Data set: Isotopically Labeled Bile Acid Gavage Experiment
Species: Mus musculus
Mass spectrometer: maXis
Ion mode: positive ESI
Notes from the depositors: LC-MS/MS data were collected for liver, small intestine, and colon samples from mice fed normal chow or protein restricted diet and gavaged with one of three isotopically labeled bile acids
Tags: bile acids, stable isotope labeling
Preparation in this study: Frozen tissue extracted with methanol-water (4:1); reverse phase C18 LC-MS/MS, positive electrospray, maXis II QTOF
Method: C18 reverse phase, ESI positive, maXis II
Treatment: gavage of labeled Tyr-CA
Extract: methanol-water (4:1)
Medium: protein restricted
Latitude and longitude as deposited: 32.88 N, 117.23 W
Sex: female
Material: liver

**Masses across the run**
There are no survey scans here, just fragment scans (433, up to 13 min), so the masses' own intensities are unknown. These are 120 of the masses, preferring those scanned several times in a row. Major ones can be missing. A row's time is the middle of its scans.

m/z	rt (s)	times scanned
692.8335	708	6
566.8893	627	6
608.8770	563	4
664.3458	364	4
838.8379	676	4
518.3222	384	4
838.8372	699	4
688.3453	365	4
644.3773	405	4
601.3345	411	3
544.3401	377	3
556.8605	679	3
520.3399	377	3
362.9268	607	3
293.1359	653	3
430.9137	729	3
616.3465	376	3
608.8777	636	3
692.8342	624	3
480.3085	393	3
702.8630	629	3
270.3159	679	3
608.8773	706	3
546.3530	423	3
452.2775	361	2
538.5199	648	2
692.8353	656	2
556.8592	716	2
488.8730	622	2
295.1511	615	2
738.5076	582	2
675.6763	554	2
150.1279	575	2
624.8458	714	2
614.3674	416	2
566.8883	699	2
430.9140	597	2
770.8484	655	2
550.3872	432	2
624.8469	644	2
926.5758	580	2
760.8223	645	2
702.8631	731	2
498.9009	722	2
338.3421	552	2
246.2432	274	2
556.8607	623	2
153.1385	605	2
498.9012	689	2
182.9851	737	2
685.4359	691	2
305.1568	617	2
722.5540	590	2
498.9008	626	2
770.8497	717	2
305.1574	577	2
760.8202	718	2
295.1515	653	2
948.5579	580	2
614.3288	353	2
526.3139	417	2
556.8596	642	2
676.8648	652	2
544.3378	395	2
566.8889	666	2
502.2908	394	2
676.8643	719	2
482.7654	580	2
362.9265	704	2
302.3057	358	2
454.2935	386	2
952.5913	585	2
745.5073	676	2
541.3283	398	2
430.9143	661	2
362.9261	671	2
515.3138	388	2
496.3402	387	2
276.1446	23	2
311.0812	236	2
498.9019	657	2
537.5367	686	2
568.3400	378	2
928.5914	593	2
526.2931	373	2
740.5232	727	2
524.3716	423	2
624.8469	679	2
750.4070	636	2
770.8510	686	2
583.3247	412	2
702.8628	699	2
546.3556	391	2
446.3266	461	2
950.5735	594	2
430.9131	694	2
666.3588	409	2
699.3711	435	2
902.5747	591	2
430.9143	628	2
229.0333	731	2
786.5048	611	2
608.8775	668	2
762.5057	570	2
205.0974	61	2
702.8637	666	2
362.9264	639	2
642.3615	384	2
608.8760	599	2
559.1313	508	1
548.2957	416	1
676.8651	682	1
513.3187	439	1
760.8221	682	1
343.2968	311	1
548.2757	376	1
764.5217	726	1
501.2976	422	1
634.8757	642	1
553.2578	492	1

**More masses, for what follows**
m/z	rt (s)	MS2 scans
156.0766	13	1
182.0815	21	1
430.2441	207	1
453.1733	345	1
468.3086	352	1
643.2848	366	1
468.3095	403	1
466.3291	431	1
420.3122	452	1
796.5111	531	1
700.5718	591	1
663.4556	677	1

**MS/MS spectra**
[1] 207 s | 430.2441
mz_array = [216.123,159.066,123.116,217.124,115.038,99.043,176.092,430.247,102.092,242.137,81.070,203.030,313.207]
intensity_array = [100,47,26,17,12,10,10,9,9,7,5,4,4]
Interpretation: Likely COC(=O)CCC(=O)OCCN1C(C)(C)CC(OC(=O)CCC(=O)OC)CC1(C)C (C21H35NO8, [M+H]+).
Peaks: m/z 430.247 C21H36NO8+ precursor | m/z 216.123 C10H18NO4+ | m/z 176.092 C7H14NO4+ | m/z 159.066 C7H11O4+ from *CCOC(=O)CCC(=O)OC | m/z 123.116 C9H15+ | m/z 115.038 C5H7O3+ from *C(=O)CCC(=O)OC | m/z 102.092 C5H12NO+ | m/z 99.043 C5H7O2+ | m/z 81.070 C6H9+
Ranked candidates for C21H35NO8 [M+H]+: COC(=O)CCC(=O)OCCN1C(C)(C)CC(OC(=O)CCC(=O)OC)CC1(C)C, p=0.78 | none of these, p=0.22

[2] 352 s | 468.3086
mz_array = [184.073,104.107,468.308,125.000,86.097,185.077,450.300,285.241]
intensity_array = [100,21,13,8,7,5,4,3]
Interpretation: LPC 14:0, C22H46NO7P, [M+H]+; lysophosphatidylcholine by its class-specific fragments.
Peaks: m/z 468.308 C22H47NO7P+ precursor | m/z 450.300 C22H45NO6P+ | m/z 184.073 C5H15NO4P+ | m/z 125.000 C2H6O4P+ | m/z 104.107 C5H14NO+ | m/z 86.097 C5H12N+

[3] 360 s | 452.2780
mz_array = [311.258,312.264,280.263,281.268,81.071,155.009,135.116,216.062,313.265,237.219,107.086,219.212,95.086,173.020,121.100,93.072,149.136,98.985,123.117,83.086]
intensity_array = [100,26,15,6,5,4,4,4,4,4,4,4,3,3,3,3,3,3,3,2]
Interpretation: Fragments are those of a lysophosphatidylethanolamine. Mass fits LPE 16:1, C21H42NO7P, as [M+H]+.
Peaks: m/z 311.258 C19H35O3+ | m/z 81.071 C6H9+

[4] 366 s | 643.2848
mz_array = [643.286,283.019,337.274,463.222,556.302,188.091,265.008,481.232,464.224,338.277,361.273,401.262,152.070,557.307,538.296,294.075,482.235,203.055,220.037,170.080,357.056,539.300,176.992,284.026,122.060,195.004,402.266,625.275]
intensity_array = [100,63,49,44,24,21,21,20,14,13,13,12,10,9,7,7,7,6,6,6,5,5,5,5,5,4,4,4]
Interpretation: Tentatively the lipid LPI 20:4 (C29H49O12P, [M+Na]+).
Peaks: m/z 643.286 C29H49NaO12P+ precursor | m/z 625.275 C29H47NaO11P+ | m/z 539.300 C25H48O10P+ | m/z 481.232 C23H39NaO7P+ | m/z 463.222 C23H37NaO6P+ | m/z 361.273 C23H37O3+ | m/z 357.056 C9H19NaO11P+ | m/z 337.274 C21H37O3+ | m/z 283.019 C6H13NaO9P+ | m/z 203.055 C8H11O6+ | m/z 176.992 C3H7NaO5P+

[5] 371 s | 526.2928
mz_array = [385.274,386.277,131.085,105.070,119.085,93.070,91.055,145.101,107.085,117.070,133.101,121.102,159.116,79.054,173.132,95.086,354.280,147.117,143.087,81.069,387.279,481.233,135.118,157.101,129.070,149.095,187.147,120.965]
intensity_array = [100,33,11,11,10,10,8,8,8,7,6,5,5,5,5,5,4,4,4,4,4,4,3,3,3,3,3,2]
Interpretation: LPE 22:6, C27H44NO7P, [M+H]+; lysophosphatidylethanolamine by its class-specific fragments.
Peaks: m/z 385.274 C25H37O3+ | m/z 354.280 C24H36NO+ | m/z 173.132 C13H17+ | m/z 159.116 C12H15+ | m/z 147.117 C11H15+ | m/z 145.101 C11H13+ | m/z 143.087 C11H11+ | m/z 133.101 C10H13+ | m/z 131.085 C10H11+ | m/z 121.102 C9H13+ | m/z 119.085 C9H11+ | m/z 117.070 C9H9+ | m/z 107.085 C8H11+ | m/z 105.070 C8H9+ | m/z 95.086 C7H11+ | m/z 93.070 C7H9+ | m/z 91.055 C7H7+ | m/z 79.054 C6H7+

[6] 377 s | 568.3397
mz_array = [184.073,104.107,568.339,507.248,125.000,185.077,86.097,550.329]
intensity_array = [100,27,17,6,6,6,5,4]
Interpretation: lysophosphatidylcholine; LPC 22:6; C30H50NO7P; [M+H]+. Double-bond position and branching are not determined.
Peaks: m/z 568.339 C30H51NO7P+ precursor | m/z 550.329 C30H49NO6P+ | m/z 184.073 C5H15NO4P+ | m/z 125.000 C2H6O4P+ | m/z 104.107 C5H14NO+ | m/z 86.097 C5H12N+

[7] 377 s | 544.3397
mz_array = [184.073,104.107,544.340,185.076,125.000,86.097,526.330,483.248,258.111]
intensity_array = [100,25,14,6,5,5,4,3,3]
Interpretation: Fragments are those of a lysophosphatidylcholine. Mass fits LPC 20:4, C28H50NO7P, as [M+H]+. Double-bond position and branching are not determined.
Peaks: m/z 544.340 C28H51NO7P+ precursor | m/z 526.330 C28H49NO6P+ | m/z 184.073 C5H15NO4P+ | m/z 125.000 C2H6O4P+ | m/z 104.107 C5H14NO+ | m/z 86.097 C5H12N+

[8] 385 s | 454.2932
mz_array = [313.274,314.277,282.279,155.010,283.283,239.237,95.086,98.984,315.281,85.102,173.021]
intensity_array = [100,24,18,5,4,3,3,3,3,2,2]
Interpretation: Lipid: LPE 16:0 (C21H44NO7P, [M+H]+).
Peaks: m/z 313.274 C19H37O3+ | m/z 282.279 C18H36NO+ | m/z 155.010 C3H8O5P+

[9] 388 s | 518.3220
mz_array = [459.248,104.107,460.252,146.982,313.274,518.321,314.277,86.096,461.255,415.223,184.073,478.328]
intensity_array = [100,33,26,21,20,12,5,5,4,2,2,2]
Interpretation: C24H50NO7P, [M+Na]+: LPC 16:0 or an isomer (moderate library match). The spectrum gives chain length, not branching or attachment site. Belongs to lysophosphatidylcholine.
Peaks: m/z 518.321 C24H50NNaO7P+ precursor | m/z 459.248 C21H41NaO7P+ | m/z 415.223 C19H37NaO6P+ | m/z 313.274 C19H37O3+ | m/z 146.982 C2H5NaO4P+ | m/z 104.107 C5H14NO+ | m/z 86.096 C5H12N+

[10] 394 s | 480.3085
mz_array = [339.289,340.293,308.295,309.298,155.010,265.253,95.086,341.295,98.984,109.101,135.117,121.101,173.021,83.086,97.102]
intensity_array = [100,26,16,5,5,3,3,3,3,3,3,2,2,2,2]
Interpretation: Fragments are those of a lysophosphatidylethanolamine. Mass fits LPE 18:1, C23H46NO7P, as [M+H]+.
Peaks: m/z 339.289 C21H39O3+ | m/z 308.295 C20H38NO+ | m/z 155.010 C3H8O5P+

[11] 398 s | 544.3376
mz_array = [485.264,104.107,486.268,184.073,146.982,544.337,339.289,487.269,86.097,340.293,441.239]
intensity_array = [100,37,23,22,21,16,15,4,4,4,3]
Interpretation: Level 3: C26H52NO7P | [M+Na]+ | LPC 18:1 or isomer. Double-bond position and branching are not determined. (lysophosphatidylcholine).
Peaks: m/z 544.337 C26H52NNaO7P+ precursor | m/z 485.264 C23H43NaO7P+ | m/z 441.239 C21H39NaO6P+ | m/z 339.289 C21H39O3+ | m/z 146.982 C2H5NaO4P+ | m/z 104.107 C5H14NO+ | m/z 86.097 C5H12N+

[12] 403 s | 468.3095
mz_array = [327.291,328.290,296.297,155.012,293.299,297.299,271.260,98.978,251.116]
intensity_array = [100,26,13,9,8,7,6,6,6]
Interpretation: lysophosphatidylethanolamine; LPE 17:0; C22H46NO7P; [M+H]+. Branching and the place of the chain on the backbone are not determined.

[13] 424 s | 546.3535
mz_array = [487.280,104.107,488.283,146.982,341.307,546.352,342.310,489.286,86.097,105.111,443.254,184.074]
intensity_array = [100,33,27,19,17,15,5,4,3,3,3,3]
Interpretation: C26H54NO7P, seen as [M+Na]+: LPC 18:0.
Peaks: m/z 546.352 C26H54NNaO7P+ precursor | m/z 487.280 C23H45NaO7P+ | m/z 341.307 C21H41O3+ | m/z 146.982 C2H5NaO4P+ | m/z 104.107 C5H14NO+ | m/z 86.097 C5H12N+

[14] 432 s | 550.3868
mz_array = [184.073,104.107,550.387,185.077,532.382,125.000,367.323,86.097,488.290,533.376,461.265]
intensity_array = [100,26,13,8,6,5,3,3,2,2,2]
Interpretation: [M+H]+ of LPC 20:1, C28H56NO7P (rule-based lipid annotation).
Peaks: m/z 550.387 C28H57NO7P+ precursor | m/z 184.073 C5H15NO4P+ | m/z 125.000 C2H6O4P+ | m/z 104.107 C5H14NO+

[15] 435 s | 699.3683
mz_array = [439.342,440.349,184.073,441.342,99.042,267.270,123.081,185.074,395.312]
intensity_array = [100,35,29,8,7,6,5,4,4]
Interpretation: Tentatively the lipid PI 23:1;O (C32H59O14P, [M+H]+).
Peaks: m/z 439.342 C26H47O5+ | m/z 123.081 C8H11O+

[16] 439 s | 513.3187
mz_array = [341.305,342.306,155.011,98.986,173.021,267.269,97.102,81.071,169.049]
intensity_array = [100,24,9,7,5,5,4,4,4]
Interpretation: Likely the lipid LPG 18:0 (C24H49O9P, [M+H]+).
Peaks: m/z 341.305 C21H41O3+ | m/z 267.269 C18H35O+ | m/z 173.021 C3H10O6P+ | m/z 155.011 C3H8O5P+ | m/z 97.102 C7H13+

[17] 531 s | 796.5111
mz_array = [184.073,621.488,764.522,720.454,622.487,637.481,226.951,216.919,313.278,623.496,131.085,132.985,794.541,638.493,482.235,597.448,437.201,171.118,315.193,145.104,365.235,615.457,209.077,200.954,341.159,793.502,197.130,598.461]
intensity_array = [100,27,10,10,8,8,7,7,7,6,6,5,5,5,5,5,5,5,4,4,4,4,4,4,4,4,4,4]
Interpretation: Tentatively the lipid PE 38:6;O2 (C43H74NO10P, [M+H]+). A better scan would help confirm this.
Peaks: m/z 638.493 C37H69NO5P+ | m/z 597.448 C31H66O8P+ | m/z 315.193 C13H32O6P+ | m/z 184.073 C5H15NO4P+ | m/z 171.118 C13H15+ | m/z 131.085 C10H11+

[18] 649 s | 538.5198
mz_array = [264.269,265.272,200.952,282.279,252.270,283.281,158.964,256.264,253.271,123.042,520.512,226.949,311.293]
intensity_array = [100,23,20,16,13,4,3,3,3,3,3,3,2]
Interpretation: Cer 18:1;O2/16:0, C34H67NO3, [M+H]+; ceramide by its class-specific fragments.
Peaks: m/z 282.279 C18H36NO+ | m/z 264.269 C18H34N+

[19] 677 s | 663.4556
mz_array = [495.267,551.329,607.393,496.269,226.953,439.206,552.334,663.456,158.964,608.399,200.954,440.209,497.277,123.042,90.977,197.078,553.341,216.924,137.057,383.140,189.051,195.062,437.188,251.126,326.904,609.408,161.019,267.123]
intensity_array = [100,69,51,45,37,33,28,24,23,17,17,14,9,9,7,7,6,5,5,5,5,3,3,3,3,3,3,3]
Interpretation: Likely Tris(2,4-di-tert-butylphenyl)phosphate, CC(C)(C)c1ccc(OP(=O)(Oc2ccc(C(C)(C)C)cc2C(C)(C)C)Oc2ccc(C(C)(C)C)cc2C(C)(C)C)c(C(C)(C)C)c1 (C42H63O4P, [M+H]+). Likely class: Organic phosphoric acids and derivatives.
Peaks: m/z 663.456 C42H64O4P+ precursor | m/z 607.393 C38H56O4P+ | m/z 551.329 C34H48O4P+ | m/z 495.267 C30H40O4P+ | m/z 383.140 C22H24O4P+
Ranked candidates for C42H63O4P [M+H]+: Tris(2,4-di-tert-butylphenyl)phosphate, CC(C)(C)c1ccc(OP(=O)(Oc2ccc(C(C)(C)C)cc2C(C)(C)C)Oc2ccc(C(C)(C)C)cc2C(C)(C)C)c(C(C)(C)C)c1, p=0.81 | none of these, p=0.19

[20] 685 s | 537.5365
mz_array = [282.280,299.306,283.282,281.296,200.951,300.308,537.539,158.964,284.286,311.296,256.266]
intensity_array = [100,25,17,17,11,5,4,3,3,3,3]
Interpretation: [M+H]+ of C34H68N2O2; a weak lead is N-[2-(hexadecanoylamino)ethyl]hexadecanamide, CCCCCCCCCCCCCCCC(=O)NCCNC(=O)CCCCCCCCCCCCCCC or something close to it. Likely class: Fatty Acyls.
Peaks: m/z 537.539 C34H69N2O2+ precursor | m/z 299.306 C18H39N2O+ | m/z 282.280 C18H36NO+ | m/z 281.296 C18H37N2+

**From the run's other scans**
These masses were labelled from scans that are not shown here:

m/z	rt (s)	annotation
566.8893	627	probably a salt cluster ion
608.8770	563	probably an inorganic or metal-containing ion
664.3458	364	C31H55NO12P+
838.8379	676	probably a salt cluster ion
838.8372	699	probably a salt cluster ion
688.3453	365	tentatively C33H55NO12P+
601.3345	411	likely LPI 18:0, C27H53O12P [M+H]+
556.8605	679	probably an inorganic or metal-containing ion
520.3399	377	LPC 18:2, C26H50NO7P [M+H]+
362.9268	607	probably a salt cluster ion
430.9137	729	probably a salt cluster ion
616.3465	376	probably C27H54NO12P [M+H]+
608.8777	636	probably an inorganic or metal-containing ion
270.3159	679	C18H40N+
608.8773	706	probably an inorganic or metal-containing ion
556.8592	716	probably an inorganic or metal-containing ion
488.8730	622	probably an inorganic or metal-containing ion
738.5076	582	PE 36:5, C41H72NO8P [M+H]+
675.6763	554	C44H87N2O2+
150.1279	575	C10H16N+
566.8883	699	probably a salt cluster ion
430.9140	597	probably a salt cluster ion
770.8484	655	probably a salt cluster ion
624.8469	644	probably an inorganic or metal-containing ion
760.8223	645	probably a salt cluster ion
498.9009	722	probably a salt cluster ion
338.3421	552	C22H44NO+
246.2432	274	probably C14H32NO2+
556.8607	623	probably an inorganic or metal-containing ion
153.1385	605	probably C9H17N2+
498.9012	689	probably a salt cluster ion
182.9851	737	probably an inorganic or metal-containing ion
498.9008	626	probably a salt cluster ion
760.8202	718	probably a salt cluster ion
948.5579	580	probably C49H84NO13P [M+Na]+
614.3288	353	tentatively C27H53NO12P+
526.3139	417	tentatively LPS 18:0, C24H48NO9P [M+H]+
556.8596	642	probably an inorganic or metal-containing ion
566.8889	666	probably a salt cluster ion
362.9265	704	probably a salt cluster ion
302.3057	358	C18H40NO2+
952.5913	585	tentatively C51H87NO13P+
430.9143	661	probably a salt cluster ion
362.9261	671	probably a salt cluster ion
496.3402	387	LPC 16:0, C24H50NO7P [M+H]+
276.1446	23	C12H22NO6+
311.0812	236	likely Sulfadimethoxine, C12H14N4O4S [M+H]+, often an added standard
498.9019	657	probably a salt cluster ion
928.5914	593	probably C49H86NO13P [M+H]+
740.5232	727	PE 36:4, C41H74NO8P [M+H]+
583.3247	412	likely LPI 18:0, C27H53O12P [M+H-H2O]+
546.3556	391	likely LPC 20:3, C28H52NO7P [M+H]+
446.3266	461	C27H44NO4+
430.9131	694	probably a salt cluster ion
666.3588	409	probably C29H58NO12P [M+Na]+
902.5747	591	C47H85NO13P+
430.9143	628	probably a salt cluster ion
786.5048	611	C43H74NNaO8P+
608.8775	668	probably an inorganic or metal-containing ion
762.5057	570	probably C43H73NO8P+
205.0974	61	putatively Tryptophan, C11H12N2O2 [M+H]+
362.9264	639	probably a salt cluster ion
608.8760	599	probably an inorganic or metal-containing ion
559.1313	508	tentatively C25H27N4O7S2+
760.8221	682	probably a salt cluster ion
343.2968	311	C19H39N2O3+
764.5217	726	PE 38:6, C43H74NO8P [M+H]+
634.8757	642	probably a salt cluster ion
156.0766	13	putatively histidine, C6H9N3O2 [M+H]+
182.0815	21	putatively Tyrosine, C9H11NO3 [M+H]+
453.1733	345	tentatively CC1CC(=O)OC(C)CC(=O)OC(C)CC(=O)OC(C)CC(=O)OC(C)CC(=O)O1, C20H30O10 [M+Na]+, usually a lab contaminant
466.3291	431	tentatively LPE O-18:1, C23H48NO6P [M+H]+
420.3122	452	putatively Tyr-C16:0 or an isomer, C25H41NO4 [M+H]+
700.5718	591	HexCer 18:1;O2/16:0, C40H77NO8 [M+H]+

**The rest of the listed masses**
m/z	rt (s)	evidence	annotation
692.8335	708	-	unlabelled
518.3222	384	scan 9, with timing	probably [M+Na]+ of the molecule that gives 496.3402 (LPC 16:0)
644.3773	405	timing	probably [M+H]+ of the molecule that gives 666.3588 (C29H58NO12P)
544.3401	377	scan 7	LPC 20:4, C28H50NO7P [M+H]+
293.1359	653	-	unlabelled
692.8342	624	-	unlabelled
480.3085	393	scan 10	LPE 18:1, C23H46NO7P [M+H]+
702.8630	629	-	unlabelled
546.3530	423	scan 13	putatively LPC 18:0, C26H54NO7P [M+Na]+
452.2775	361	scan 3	LPE 16:1, C21H42NO7P [M+H]+
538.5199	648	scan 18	Cer 18:1;O2/16:0, C34H67NO3 [M+H]+
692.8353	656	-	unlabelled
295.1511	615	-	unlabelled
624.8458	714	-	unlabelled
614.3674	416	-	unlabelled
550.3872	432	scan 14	LPC 20:1, C28H56NO7P [M+H]+
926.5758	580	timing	probably [M+H]+ of the molecule that gives 948.5579 (C49H84NO13P)
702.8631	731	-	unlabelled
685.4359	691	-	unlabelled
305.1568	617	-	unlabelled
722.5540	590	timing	probably [M+Na]+ of the molecule that gives 700.5718 (HexCer 18:1;O2/16:0)
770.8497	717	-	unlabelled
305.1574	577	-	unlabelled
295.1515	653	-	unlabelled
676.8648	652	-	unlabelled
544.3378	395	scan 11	tentatively LPC 18:1 or an isomer, C26H52NO7P [M+Na]+
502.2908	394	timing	probably [M+Na]+ of the molecule that gives 480.3085 (LPE 18:1)
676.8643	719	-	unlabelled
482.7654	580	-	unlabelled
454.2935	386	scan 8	LPE 16:0, C21H44NO7P [M+H]+
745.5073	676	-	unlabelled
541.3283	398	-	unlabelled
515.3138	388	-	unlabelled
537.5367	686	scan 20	tentatively N-[2-(hexadecanoylamino)ethyl]hexadecanamide or an isomer, C34H68N2O2 [M+H]+, usually a lab contaminant
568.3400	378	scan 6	LPC 22:6, C30H50NO7P [M+H]+
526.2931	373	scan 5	LPE 22:6, C27H44NO7P [M+H]+
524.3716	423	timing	probably [M+H]+ of the molecule that gives 546.3530 (putatively LPC 18:0)
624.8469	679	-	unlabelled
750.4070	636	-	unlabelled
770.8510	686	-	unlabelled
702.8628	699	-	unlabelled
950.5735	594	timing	probably [M+Na]+ of the molecule that gives 928.5914 (C49H86NO13P)
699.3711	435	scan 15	tentatively PI 23:1;O, C32H59O14P [M+H]+
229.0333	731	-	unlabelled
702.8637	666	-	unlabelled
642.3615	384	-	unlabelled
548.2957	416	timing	probably [M+Na]+ of the molecule that gives 526.3139 (tentatively LPS 18:0)
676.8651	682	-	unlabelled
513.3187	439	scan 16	likely LPG 18:0, C24H49O9P [M+H]+
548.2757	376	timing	probably [M+Na]+ of the molecule that gives 526.2931 (LPE 22:6)
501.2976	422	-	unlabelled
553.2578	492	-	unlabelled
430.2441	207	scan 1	likely COC(=O)CCC(=O)OCCN1C(C)(C)CC(OC(=O)CCC(=O)OC)CC1(C)C, C21H35NO8 [M+H]+, usually a lab contaminant
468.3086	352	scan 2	LPC 14:0, C22H46NO7P [M+H]+
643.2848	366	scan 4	tentatively LPI 20:4, C29H49O12P [M+Na]+
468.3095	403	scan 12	LPE 17:0, C22H46NO7P [M+H]+
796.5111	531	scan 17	tentatively PE 38:6;O2, C43H74NO10P [M+H]+
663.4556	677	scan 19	likely Tris(2,4-di-tert-butylphenyl)phosphate, C42H63O4P [M+H]+, usually a lab contaminant

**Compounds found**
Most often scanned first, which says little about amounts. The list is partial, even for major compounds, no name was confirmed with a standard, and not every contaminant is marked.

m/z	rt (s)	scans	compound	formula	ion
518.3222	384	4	LPC 16:0	C24H50NO7P	probably [M+Na]+
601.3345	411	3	likely LPI 18:0	C27H53O12P	[M+H]+
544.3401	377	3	LPC 20:4	C28H50NO7P	[M+H]+
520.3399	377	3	LPC 18:2	C26H50NO7P	[M+H]+
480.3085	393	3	LPE 18:1	C23H46NO7P	[M+H]+
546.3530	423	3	putatively LPC 18:0	C26H54NO7P	[M+Na]+
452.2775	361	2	LPE 16:1	C21H42NO7P	[M+H]+
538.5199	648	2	Cer 18:1;O2/16:0	C34H67NO3	[M+H]+
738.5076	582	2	PE 36:5	C41H72NO8P	[M+H]+
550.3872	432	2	LPC 20:1	C28H56NO7P	[M+H]+
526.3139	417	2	tentatively LPS 18:0	C24H48NO9P	[M+H]+
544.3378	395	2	tentatively LPC 18:1 or an isomer	C26H52NO7P	[M+Na]+
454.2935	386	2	LPE 16:0	C21H44NO7P	[M+H]+
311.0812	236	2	likely Sulfadimethoxine, often an added standard	C12H14N4O4S	[M+H]+
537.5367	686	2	tentatively N-[2-(hexadecanoylamino)ethyl]hexadecanamide or an isomer, usually a lab contaminant	C34H68N2O2	[M+H]+
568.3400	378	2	LPC 22:6	C30H50NO7P	[M+H]+
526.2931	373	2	LPE 22:6	C27H44NO7P	[M+H]+
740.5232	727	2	PE 36:4	C41H74NO8P	[M+H]+
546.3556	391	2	likely LPC 20:3	C28H52NO7P	[M+H]+
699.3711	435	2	tentatively PI 23:1;O	C32H59O14P	[M+H]+
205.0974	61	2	putatively Tryptophan	C11H12N2O2	[M+H]+
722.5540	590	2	HexCer 18:1;O2/16:0	C40H77NO8	probably [M+Na]+
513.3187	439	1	likely LPG 18:0	C24H49O9P	[M+H]+
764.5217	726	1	PE 38:6	C43H74NO8P	[M+H]+
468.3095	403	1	LPE 17:0	C22H46NO7P	[M+H]+
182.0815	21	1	putatively Tyrosine	C9H11NO3	[M+H]+
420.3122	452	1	putatively Tyr-C16:0 or an isomer	C25H41NO4	[M+H]+
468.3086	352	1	LPC 14:0	C22H46NO7P	[M+H]+
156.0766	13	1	putatively histidine	C6H9N3O2	[M+H]+
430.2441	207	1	likely COC(=O)CCC(=O)OCCN1C(C)(C)CC(OC(=O)CCC(=O)OC)CC1(C)C, usually a lab contaminant	C21H35NO8	[M+H]+
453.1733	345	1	tentatively CC1CC(=O)OC(C)CC(=O)OC(C)CC(=O)OC(C)CC(=O)OC(C)CC(=O)O1, usually a lab contaminant	C20H30O10	[M+Na]+
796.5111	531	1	tentatively PE 38:6;O2	C43H74NO10P	[M+H]+
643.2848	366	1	tentatively LPI 20:4	C29H49O12P	[M+Na]+
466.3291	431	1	tentatively LPE O-18:1	C23H48NO6P	[M+H]+
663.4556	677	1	likely Tris(2,4-di-tert-butylphenyl)phosphate, usually a lab contaminant	C42H63O4P	[M+H]+